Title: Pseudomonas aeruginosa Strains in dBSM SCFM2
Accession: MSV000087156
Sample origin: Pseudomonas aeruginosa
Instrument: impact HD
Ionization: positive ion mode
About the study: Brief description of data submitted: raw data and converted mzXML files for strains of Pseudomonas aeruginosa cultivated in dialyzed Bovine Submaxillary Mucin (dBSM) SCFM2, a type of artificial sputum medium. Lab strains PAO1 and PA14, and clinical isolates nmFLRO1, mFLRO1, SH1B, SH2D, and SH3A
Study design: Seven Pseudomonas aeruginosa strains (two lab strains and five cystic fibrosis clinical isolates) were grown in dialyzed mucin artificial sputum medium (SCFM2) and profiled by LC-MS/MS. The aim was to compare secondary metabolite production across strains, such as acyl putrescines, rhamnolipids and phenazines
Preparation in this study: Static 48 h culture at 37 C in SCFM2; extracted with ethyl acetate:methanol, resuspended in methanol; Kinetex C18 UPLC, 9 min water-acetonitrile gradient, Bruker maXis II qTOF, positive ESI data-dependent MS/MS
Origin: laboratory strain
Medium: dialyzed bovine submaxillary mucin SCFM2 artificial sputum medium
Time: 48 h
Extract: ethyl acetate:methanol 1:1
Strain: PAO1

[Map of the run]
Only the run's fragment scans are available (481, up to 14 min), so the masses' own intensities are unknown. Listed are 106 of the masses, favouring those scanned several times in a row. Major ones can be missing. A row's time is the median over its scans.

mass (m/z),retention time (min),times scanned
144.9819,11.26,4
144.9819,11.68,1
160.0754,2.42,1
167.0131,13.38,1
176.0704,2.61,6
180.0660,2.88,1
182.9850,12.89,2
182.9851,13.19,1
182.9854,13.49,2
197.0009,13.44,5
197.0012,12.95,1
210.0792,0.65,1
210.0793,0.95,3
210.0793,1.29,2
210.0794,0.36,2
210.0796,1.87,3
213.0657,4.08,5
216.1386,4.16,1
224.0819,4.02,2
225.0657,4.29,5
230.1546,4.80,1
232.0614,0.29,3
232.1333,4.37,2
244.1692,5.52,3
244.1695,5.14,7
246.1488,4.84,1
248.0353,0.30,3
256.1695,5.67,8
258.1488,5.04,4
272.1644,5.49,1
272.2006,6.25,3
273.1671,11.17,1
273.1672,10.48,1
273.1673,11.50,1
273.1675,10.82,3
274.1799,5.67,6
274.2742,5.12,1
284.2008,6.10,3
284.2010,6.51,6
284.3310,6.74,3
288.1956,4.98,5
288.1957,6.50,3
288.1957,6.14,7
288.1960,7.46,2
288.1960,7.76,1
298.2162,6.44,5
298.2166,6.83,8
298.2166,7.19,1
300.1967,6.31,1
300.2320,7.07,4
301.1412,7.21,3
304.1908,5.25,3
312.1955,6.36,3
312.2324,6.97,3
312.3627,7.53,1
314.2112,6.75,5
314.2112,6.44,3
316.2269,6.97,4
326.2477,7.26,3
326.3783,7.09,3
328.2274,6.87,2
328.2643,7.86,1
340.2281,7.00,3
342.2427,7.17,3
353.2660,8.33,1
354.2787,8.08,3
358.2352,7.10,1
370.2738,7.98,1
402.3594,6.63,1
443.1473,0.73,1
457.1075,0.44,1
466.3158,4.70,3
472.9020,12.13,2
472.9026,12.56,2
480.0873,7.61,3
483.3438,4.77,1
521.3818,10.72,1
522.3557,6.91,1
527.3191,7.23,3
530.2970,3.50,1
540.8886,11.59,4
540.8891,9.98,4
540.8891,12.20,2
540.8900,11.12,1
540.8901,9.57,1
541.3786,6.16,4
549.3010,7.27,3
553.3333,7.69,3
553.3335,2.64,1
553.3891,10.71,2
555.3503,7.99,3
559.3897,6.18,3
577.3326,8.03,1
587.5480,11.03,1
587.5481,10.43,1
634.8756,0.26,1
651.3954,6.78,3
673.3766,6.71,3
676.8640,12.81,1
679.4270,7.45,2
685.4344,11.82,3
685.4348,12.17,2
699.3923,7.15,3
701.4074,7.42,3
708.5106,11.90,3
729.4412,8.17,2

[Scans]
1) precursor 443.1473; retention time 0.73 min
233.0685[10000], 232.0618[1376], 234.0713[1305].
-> Tentatively Pyocyanin, C[n+]1c2ccccc2nc2c([O-])cccc21 (C13H10N2O, [2M+Na]+). This ion alone may not settle the call.
Peak assignments: 232.0618 C15H8N2O+• | 233.0685 C13H10N2NaO+

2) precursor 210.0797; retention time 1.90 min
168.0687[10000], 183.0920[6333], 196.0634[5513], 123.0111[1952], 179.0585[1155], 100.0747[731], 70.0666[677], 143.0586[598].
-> Best structure, with high confidence: 3[N-Morpholino]propane sulfonic acid, O=S(=O)(O)CCCN1CCOCC1 (C7H15NO4S, [M+H]+). Class: Oxazinanes.
Peak assignments: 100.0747 C5H10NO+ methylene-morpholinium | 123.0111 C3H7O3S+ (loss of C4H9NO) | 168.0687 C5H14NO3S+ (loss of C2H2O) | 196.0634 C6H14NO4S+ (loss of CH2)
Ranked candidates for C7H15NO4S [M+H]+: 3[N-Morpholino]propane sulfonic acid, O=S(=O)(O)CCCN1CCOCC1, p=97% | not listed, p=3%

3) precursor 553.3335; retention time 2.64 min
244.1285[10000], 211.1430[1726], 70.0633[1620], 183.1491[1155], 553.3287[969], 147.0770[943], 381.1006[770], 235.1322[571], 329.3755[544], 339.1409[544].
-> Tentatively CC(C)CC(N)C(=O)N1CCCC1C(=O)NC(C(=O)N1CCCC1C(=O)NC(CCC(N)=O)C(=O)O)C(C)C or a related isomer (C26H44N6O7, [M+H]+).
Peak assignments: 147.0770 C5H11N2O3+ | 183.1491 C10H19N2O+ | 211.1430 C11H19N2O2+ | 235.1322 C14H19O3+ | 244.1285 C10H18N3O4+ | 339.1409 C13H19N6O5+ | 553.3287 C26H45N6O7+ (precursor)

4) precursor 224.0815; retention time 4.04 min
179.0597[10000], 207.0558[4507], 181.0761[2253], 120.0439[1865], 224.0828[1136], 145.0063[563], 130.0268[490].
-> Best structure, with high confidence: phenazine-1-carboxamide, NC(=O)c1cccc2nc3ccccc3nc12 (C13H9N3O, [M+H]+). Class: Diazanaphthalenes.
Peak assignments: 120.0439 C7H6NO+ | 179.0597 C12H7N2+ (loss of CH3NO) | 181.0761 C12H9N2+ (loss of HNCO) | 207.0558 C13H7N2O+ (loss of NH3) | 224.0828 C13H10N3O+ (precursor)
Ranked candidates for C13H9N3O [M+H]+: phenazine-1-carboxamide, NC(=O)c1cccc2nc3ccccc3nc12, p=90% | not listed, p=10%

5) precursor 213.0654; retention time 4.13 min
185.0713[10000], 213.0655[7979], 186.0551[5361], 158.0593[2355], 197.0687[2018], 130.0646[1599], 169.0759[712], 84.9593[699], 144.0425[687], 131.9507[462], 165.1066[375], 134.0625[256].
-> C12H8N2O2, seen as [M+H]+. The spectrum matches 2-Amino-3H-phenoxazin-3-one, Nc1cc2nc3ccccc3oc-2cc1=O (MSI level 2).
Peak assignments: 130.0646 C9H8N+ (loss of C3HNO2) | 158.0593 C10H8NO+ (loss of C2HNO) | 169.0759 C11H9N2+ (loss of CO2) | 185.0713 C11H9N2O+ (loss of CO) | 186.0551 C11H8NO2+ (loss of HCN) | 213.0655 C12H9N2O2+ (precursor)

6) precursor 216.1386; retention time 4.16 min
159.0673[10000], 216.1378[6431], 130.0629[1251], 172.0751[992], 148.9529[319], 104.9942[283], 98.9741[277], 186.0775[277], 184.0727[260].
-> Tentatively Pseudane V, CCCCCc1cc(=O)c2ccccc2[nH]1 (C14H17NO, [M+H]+).
Peak assignments: 159.0673 C10H9NO+• | 172.0751 C11H10NO+ (loss of C3H8) | 216.1378 C14H18NO+ (precursor)
Ranked candidates for C14H17NO [M+H]+: Pseudane V, CCCCCc1cc(=O)c2ccccc2[nH]1, p=53% | 2-isopentylquinoline-4-one, CC(C)CCc1cc(=O)c2ccccc2[nH]1, p=10% | not listed, p=37%

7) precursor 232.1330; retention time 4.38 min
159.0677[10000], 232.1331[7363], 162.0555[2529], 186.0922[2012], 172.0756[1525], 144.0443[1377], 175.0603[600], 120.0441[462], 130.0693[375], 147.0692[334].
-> Tentatively 1-hydroxy-2-pentylquinolin-4-one, CCCCCc1cc(=O)c2ccccc2n1O (C14H17NO2, [M+H]+).
Peak assignments: 120.0441 C7H6NO+ | 144.0443 C9H6NO+ (loss of C5H12O) | 159.0677 C10H9NO+• | 162.0555 C9H8NO2+ (loss of C5H10) | 172.0756 C11H10NO+ (loss of C3H8O) | 232.1331 C14H18NO2+ (precursor)
Ranked candidates for C14H17NO2 [M+H]+: 1-hydroxy-2-pentylquinolin-4-one, CCCCCc1cc(=O)c2ccccc2n1O, p=57% | not listed, p=43%

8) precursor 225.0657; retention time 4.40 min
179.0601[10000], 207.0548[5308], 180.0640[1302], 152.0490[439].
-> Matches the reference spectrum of phenazine-1-carboxylic acid. Formula C13H8N2O2, ion [M+H]+, structure c1ccc2nc3cccc(C(=O)O)c3nc2c1.
Peak assignments: 152.0490 C11H6N+ (loss of C2H3NO2) | 179.0601 C12H7N2+ (loss of CH2O2) | 207.0548 C13H7N2O+ (loss of H2O)

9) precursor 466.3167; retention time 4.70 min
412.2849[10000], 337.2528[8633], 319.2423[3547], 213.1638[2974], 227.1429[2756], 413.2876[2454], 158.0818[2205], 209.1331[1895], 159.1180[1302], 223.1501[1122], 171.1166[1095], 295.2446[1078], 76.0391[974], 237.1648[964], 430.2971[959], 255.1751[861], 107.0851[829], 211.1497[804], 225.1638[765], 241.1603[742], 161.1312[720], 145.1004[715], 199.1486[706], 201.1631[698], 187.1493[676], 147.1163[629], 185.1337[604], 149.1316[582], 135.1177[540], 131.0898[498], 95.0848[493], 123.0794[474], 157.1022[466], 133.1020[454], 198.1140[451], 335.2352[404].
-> [M+H]+ of glycocholic acid (C26H43NO6); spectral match. CC(CCC(=O)NCC(=O)O)C1CCC2C3C(O)CC4CC(O)CCC4(C)C3CC(O)C12C.
Peak assignments: 76.0391 C2H6NO2+ | 95.0848 C7H11+ | 107.0851 C8H11+ | 145.1004 C11H13+ | 147.1163 C11H15+ | 158.0818 C7H12NO3+ | 171.1166 C13H15+ | 199.1486 C15H19+ | 201.1631 C15H21+ | 209.1331 C16H17+ | 213.1638 C16H21+ | 225.1638 C17H21+ | 227.1429 C16H19O+ | 319.2423 C24H31+ | 337.2528 C24H33O+ | 412.2849 C26H38NO3+ (loss of 3 H2O)

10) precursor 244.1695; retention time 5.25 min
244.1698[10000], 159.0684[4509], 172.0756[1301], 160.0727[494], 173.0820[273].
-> Best structure, with high confidence: HHQ, CCCCCCCc1cc(=O)c2ccccc2[nH]1 (C16H21NO, [M+H]+).
Peak assignments: 159.0684 C10H9NO+• | 172.0756 C11H10NO+ (loss of C5H12) | 244.1698 C16H22NO+ (precursor)
Ranked candidates for C16H21NO [M+H]+: HHQ, CCCCCCCc1cc(=O)c2ccccc2[nH]1, p=100% | not listed, p=0%

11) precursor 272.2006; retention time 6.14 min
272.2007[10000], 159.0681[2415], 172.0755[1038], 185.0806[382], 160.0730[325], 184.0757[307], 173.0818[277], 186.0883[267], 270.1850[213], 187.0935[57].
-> Tentatively 2-Nonylquinolin-4(1h)-One, CCCCCCCCCc1cc(=O)c2ccccc2[nH]1 (C18H25NO, [M+H]+). Class: Quinolines and derivatives.
Peak assignments: 159.0681 C10H9NO+• | 172.0755 C11H10NO+ | 272.2007 C18H26NO+ (precursor)
Ranked candidates for C18H25NO [M+H]+: 2-Nonylquinolin-4(1h)-One, CCCCCCCCCc1cc(=O)c2ccccc2[nH]1, p=65% | 3-methyl-2-octyl-1H-quinolin-4-one, CCCCCCCCc1[nH]c2ccccc2c(=O)c1C, p=4% | not listed, p=31%

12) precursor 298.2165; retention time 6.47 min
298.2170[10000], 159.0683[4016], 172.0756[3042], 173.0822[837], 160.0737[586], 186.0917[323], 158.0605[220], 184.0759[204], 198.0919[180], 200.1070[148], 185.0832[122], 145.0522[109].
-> Tentatively CCCCCCCCC=CCc1cc(=O)c2ccccc2[nH]1 or a related isomer (C20H27NO, [M+H]+). Class: Quinolines and derivatives.
Peak assignments: 158.0605 C10H8NO+ | 159.0683 C10H9NO+• | 172.0756 C11H10NO+ | 184.0759 C12H10NO+ | 186.0917 C12H12NO+ | 198.0919 C13H12NO+ | 298.2170 C20H28NO+ (precursor)

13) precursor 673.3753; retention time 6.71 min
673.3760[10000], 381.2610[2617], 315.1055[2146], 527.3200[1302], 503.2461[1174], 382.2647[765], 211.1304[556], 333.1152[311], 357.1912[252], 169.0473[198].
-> Tentatively Rha-Rha-C10-C10, CCCCCCCC(CC(=O)O)OC(=O)CC(CCCCCCC)OC1OC(C)C(O)C(O)C1OC1OC(C)C(O)C(O)C1O or a related isomer (C32H58O13, [M+Na]+).
Peak assignments: 169.0473 C6H10NaO4+ | 211.1304 C10H20NaO3+ | 315.1055 C12H20NaO8+ | 333.1152 C12H22NaO9+ | 357.1912 C18H29O7+ | 381.2610 C20H38NaO5+ | 673.3760 C32H58NaO13+ (precursor)

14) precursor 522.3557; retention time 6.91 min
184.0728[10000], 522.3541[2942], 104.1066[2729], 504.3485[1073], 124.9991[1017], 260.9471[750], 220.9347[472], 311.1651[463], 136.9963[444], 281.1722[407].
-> LPC 18:1, C26H52NO7P, [M+H]+; lysophosphatidylcholine by its class-specific fragments.
Peak assignments: 104.1066 C5H14NO+ | 124.9991 C2H6O4P+ | 184.0728 C5H15NO4P+ | 522.3541 C26H53NO7P+ (precursor)

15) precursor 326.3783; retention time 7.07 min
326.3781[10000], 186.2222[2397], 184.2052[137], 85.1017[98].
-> Likely Didecyl-dimethylammonium, CCCCCCCCCC[N+](C)(C)CCCCCCCCCC or a close isomer (C22H48N, [M]+).
Peak assignments: 85.1017 C6H13+ | 184.2052 C12H26N+ | 186.2222 C12H28N+ | 326.3781 C22H48N+ (precursor)

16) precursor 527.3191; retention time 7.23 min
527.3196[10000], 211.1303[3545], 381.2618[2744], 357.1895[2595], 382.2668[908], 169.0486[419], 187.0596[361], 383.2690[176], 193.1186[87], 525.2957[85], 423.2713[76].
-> Likely Rha-C10-C10, CCCCCCCC(CC(=O)O)OC(=O)CC(CCCCCCC)OC1OC(C)C(O)C(O)C1O or a close isomer (C26H48O9, [M+Na]+). Class: Fatty Acyls.
Peak assignments: 169.0486 C8H9O4+ | 187.0596 C8H11O5+ | 211.1303 C10H20NaO3+ | 357.1895 C18H29O7+ | 527.3196 C26H48NaO9+ (precursor)

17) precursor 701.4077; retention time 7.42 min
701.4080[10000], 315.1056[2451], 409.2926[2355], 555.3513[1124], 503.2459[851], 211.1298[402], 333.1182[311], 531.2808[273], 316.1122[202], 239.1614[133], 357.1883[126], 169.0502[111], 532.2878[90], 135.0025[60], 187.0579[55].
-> Tentatively CCCCCCCCCC(CC(=O)O)OC(=O)CC(CCCCCCC)OC1OC(C)C(O)C(O)C1OC1OC(C)C(O)C(O)C1O or a related isomer (C34H62O13, [M+Na]+).
Peak assignments: 169.0502 C8H9O4+ | 211.1298 C10H20NaO3+ | 239.1614 C12H24NaO3+ | 315.1056 C12H20NaO8+ | 333.1182 C14H21O9+ | 357.1883 C16H30NaO7+ | 409.2926 C22H42NaO5+ | 503.2459 C22H40NaO11+ | 531.2808 C26H43O11+ | 701.4080 C34H62NaO13+ (precursor)
Ranked candidates for C34H62O13 [M+Na]+: CCCCCCCCCC(CC(=O)O)OC(=O)CC(CCCCCCC)OC1OC(C)C(O)C(O)C1OC1OC(C)C(O)C(O)C1O, p=38% | not listed, p=62%

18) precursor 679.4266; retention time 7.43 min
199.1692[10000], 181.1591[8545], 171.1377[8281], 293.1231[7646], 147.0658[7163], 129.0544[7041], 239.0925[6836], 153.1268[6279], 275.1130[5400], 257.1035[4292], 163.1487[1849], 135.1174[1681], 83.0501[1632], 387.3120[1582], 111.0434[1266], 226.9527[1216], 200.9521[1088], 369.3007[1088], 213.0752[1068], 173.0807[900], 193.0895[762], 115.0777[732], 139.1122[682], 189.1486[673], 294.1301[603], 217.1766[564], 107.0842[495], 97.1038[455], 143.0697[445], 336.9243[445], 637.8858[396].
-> Elutes with scan 17, and together they fit one molecule, C34H62O13, as [M+Na]+ there and [M+H]+ here. Without that clue: Tentatively CCCCCCCCCC(CC(=O)OC(CCCCCCC)CC(=O)O)OC1OC(C)C(O)C(O)C1OC1OC(C)C(O)C(O)C1O or a related isomer (C34H62O13, [M+H]+).
Peak assignments: 111.0434 C6H7O2+ | 129.0544 C6H9O3+ | 135.1174 C10H15+ | 139.1122 C9H15O+ | 143.0697 C7H11O3+ | 147.0658 C6H11O4+ | 153.1268 C10H17O+ | 163.1487 C12H19+ | 171.1377 C10H19O2+ | 173.0807 C8H13O4+ | 181.1591 C12H21O+ | 189.1486 C10H21O3+ | 199.1692 C12H23O2+ | 213.0752 C10H13O5+ | 275.1130 C12H19O7+ | 293.1231 C12H21O8+ | 369.3007 C22H41O4+
Ranked candidates for C34H62O13 [M+H]+: CCCCCCCCCC(CC(=O)OC(CCCCCCC)CC(=O)O)OC1OC(C)C(O)C(O)C1OC1OC(C)C(O)C(O)C1O, p=18% | CCCCCCCCCC(CC(=O)O)OC(=O)CC(CCCCCCC)OC1OC(C)C(O)C(O)C1OC1OC(C)C(O)C(O)C1O, p=14% | not listed, p=68%

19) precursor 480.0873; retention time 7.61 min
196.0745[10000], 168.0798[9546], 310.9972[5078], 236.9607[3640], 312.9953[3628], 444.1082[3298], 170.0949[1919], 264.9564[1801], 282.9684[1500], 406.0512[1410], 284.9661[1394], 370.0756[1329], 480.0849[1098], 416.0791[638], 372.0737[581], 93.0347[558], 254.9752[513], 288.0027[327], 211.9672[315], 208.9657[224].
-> Tentatively CCOC(=O)c1cc(NC(=O)N(c2ccccc2)c2ccccc2)c2c(Cl)cc(Cl)cc2n1 (C25H19Cl2N3O3, [M+H]+).
Peak assignments: 168.0798 C12H10N+ | 196.0745 C13H10NO+ | 310.9972 C13H9Cl2N2O3+ | 370.0756 C21H18Cl2NO+ | 406.0512 C22H14Cl2N3O+ (loss of C3H6O2) | 416.0791 C23H15ClN3O3+ (loss of C2H5Cl) | 480.0849 C25H20Cl2N3O3+ (precursor)
Ranked candidates for C25H19Cl2N3O3 [M+H]+: CCOC(=O)c1cc(NC(=O)N(c2ccccc2)c2ccccc2)c2c(Cl)cc(Cl)cc2n1, p=61% | not listed, p=39%

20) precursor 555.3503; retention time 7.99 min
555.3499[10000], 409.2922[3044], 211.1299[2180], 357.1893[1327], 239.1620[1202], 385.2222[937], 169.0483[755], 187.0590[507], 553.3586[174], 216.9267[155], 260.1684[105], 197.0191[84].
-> Tentatively CCCCCCCCCC(CC(=O)O)OC(=O)CC(CCCCCCC)OC1OC(C)C(O)C(O)C1O or a related isomer (C28H52O9, [M+Na]+).
Peak assignments: 187.0590 C8H11O5+ | 211.1299 C10H20NaO3+ | 239.1620 C12H24NaO3+ | 357.1893 C18H29O7+ | 385.2222 C20H33O7+ | 409.2922 C22H42NaO5+ | 555.3499 C28H52NaO9+ (precursor)
Ranked candidates for C28H52O9 [M+Na]+: CCCCCCCCCC(CC(=O)O)OC(=O)CC(CCCCCCC)OC1OC(C)C(O)C(O)C1O, p=40% | CCCCCCCCCC(CC(=O)OC(CCCCCCC)CC(=O)O)OC1OC(C)C(O)C(O)C1O, p=15% | not listed, p=45%

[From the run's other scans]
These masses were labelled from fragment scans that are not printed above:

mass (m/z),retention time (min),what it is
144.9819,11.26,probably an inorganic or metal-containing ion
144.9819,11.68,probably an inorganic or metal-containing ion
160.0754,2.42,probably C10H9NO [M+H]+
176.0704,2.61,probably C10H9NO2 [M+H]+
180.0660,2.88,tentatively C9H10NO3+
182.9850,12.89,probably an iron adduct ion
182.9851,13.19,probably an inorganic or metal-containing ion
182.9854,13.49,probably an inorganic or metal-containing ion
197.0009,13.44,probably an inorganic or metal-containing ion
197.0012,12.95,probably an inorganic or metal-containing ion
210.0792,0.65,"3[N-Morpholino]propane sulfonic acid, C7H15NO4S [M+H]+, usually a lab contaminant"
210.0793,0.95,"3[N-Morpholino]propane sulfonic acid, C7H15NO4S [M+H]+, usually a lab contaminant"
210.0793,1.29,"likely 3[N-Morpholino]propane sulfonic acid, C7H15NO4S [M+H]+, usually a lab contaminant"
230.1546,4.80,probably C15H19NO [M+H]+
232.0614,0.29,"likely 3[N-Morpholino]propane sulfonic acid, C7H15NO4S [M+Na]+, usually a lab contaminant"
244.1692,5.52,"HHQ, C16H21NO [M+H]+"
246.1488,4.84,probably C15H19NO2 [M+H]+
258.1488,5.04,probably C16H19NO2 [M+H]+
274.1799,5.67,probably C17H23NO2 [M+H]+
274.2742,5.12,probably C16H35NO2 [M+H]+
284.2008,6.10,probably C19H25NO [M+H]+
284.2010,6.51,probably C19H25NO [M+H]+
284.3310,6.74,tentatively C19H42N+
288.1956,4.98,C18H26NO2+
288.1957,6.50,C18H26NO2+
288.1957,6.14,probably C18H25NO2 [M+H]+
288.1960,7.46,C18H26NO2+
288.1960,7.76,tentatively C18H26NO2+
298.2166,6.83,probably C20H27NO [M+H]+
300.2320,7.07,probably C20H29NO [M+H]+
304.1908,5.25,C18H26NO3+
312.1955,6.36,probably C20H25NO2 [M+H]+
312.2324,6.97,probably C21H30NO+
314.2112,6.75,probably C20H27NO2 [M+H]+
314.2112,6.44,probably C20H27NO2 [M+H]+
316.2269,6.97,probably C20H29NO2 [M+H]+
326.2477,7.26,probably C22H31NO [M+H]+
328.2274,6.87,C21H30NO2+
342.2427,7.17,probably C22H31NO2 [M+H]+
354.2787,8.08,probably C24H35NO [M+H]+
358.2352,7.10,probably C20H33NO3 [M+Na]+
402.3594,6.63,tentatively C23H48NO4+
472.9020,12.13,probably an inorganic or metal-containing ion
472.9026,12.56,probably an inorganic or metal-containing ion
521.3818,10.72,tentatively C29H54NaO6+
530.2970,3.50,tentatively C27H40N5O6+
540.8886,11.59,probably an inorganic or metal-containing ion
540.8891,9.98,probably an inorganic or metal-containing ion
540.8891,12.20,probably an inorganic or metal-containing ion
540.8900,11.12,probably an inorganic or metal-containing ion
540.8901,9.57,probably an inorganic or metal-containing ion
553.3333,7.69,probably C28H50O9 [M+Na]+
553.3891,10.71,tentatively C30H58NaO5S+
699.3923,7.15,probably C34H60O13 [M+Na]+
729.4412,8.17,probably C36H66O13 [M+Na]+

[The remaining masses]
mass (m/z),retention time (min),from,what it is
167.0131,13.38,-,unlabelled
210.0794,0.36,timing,"probably [M+H]+ of the molecule that gives 232.0614 (likely 3[N-Morpholino]propane sulfonic acid), usually a lab contaminant"
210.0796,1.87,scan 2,"3[N-Morpholino]propane sulfonic acid, C7H15NO4S [M+H]+, usually a lab contaminant"
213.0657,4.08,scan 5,"putatively 2-Amino-3H-phenoxazin-3-one, C12H8N2O2 [M+H]+"
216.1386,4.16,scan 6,"tentatively Pseudane V, C14H17NO [M+H]+"
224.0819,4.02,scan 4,"phenazine-1-carboxamide, C13H9N3O [M+H]+"
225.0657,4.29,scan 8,"putatively phenazine-1-carboxylic acid, C13H8N2O2 [M+H]+"
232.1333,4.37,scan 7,"tentatively 1-hydroxy-2-pentylquinolin-4-one, C14H17NO2 [M+H]+"
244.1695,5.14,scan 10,"HHQ, C16H21NO [M+H]+"
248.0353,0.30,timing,"probably [M+K]+ of the molecule that gives 232.0614 (likely 3[N-Morpholino]propane sulfonic acid), usually a lab contaminant"
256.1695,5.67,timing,probably [M+H-H2O]+ of the molecule that gives 274.1799 (C17H23NO2)
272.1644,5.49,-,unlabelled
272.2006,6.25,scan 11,"tentatively 2-Nonylquinolin-4(1h)-One, C18H25NO [M+H]+"
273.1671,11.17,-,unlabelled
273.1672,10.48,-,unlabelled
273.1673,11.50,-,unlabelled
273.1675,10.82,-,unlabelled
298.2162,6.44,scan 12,"tentatively CCCCCCCCC=CCc1cc(=O)c2ccccc2[nH]1 or an isomer, C20H27NO [M+H]+"
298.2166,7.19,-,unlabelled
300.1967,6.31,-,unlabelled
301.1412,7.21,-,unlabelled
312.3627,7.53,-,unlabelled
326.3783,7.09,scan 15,"likely Didecyl-dimethylammonium or an isomer, C22H48N [M]+, usually a lab contaminant"
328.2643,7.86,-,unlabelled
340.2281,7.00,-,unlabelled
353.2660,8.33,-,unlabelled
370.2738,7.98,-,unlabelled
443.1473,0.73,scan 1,"tentatively Pyocyanin, C13H10N2O [2M+Na]+"
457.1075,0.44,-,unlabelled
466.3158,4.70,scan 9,"putatively glycocholic acid, C26H43NO6 [M+H]+"
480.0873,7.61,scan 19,"tentatively CCOC(=O)c1cc(NC(=O)N(c2ccccc2)c2ccccc2)c2c(Cl)cc(Cl)cc2n1, C25H19Cl2N3O3 [M+H]+"
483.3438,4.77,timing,probably [M+NH4]+ of the molecule that gives 466.3158 (putatively glycocholic acid)
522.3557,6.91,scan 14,"LPC 18:1, C26H52NO7P [M+H]+"
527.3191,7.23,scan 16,"likely Rha-C10-C10 or an isomer, C26H48O9 [M+Na]+"
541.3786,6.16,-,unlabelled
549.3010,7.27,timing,probably [M+2Na-H]+ of the molecule that gives 527.3191 (likely Rha-C10-C10 or an isomer)
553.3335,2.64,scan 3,"tentatively CC(C)CC(N)C(=O)N1CCCC1C(=O)NC(C(=O)N1CCCC1C(=O)NC(CCC(N)=O)C(=O)O)C(C)C or an isomer, C26H44N6O7 [M+H]+"
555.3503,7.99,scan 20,"tentatively CCCCCCCCCC(CC(=O)O)OC(=O)CC(CCCCCCC)OC1OC(C)C(O)C(O)C1O or an isomer, C28H52O9 [M+Na]+"
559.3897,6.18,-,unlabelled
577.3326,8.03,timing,probably [M+2Na-H]+ of the molecule that gives 555.3503 (C28H52O9)
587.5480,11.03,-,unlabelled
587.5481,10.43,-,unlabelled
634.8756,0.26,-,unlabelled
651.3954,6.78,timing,probably [M+H]+ of the molecule that gives 673.3766 (tentatively Rha-Rha-C10-C10 or an isomer)
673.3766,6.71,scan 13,"tentatively Rha-Rha-C10-C10 or an isomer, C32H58O13 [M+Na]+"
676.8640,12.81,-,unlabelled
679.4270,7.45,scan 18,"tentatively CCCCCCCCCC(CC(=O)OC(CCCCCCC)CC(=O)O)OC1OC(C)C(O)C(O)C1OC1OC(C)C(O)C(O)C1O or an isomer, C34H62O13 [M+H]+"
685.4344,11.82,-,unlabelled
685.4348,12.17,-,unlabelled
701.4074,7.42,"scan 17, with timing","tentatively CCCCCCCCCC(CC(=O)O)OC(=O)CC(CCCCCCC)OC1OC(C)C(O)C(O)C1OC1OC(C)C(O)C(O)C1O or an isomer, C34H62O13 [M+Na]+, though it may just be [M+Na]+ of the molecule that gives 679.4270 (C34H62O13)"
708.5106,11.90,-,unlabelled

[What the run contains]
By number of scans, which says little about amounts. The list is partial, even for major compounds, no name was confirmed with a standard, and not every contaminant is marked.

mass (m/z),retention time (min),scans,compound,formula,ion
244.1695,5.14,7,HHQ,C16H21NO,[M+H]+
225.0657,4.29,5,putatively phenazine-1-carboxylic acid,C13H8N2O2,[M+H]+
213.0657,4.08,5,putatively 2-Amino-3H-phenoxazin-3-one,C12H8N2O2,[M+H]+
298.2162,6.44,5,tentatively CCCCCCCCC=CCc1cc(=O)c2ccccc2[nH]1 or an isomer,C20H27NO,[M+H]+
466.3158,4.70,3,putatively glycocholic acid,C26H43NO6,[M+H]+
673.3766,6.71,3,tentatively Rha-Rha-C10-C10 or an isomer,C32H58O13,[M+Na]+
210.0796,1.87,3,"3[N-Morpholino]propane sulfonic acid, usually a lab contaminant",C7H15NO4S,[M+H]+
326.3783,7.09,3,"likely Didecyl-dimethylammonium or an isomer, usually a lab contaminant",C22H48N,[M]+
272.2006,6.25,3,tentatively 2-Nonylquinolin-4(1h)-One,C18H25NO,[M+H]+
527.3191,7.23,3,likely Rha-C10-C10 or an isomer,C26H48O9,[M+Na]+
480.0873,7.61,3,tentatively CCOC(=O)c1cc(NC(=O)N(c2ccccc2)c2ccccc2)c2c(Cl)cc(Cl)cc2n1,C25H19Cl2N3O3,[M+H]+
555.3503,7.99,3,tentatively CCCCCCCCCC(CC(=O)O)OC(=O)CC(CCCCCCC)OC1OC(C)C(O)C(O)C1O or an isomer,C28H52O9,[M+Na]+
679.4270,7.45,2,tentatively CCCCCCCCCC(CC(=O)OC(CCCCCCC)CC(=O)O)OC1OC(C)C(O)C(O)C1OC1OC(C)C(O)C(O)C1O or an isomer,C34H62O13,[M+H]+
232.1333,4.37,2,tentatively 1-hydroxy-2-pentylquinolin-4-one,C14H17NO2,[M+H]+
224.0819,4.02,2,phenazine-1-carboxamide,C13H9N3O,[M+H]+
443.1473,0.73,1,tentatively Pyocyanin,C13H10N2O,[2M+Na]+
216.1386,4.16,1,tentatively Pseudane V,C14H17NO,[M+H]+
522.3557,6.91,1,LPC 18:1,C26H52NO7P,[M+H]+
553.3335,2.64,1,tentatively CC(C)CC(N)C(=O)N1CCCC1C(=O)NC(C(=O)N1CCCC1C(=O)NC(CCC(N)=O)C(=O)O)C(C)C or an isomer,C26H44N6O7,[M+H]+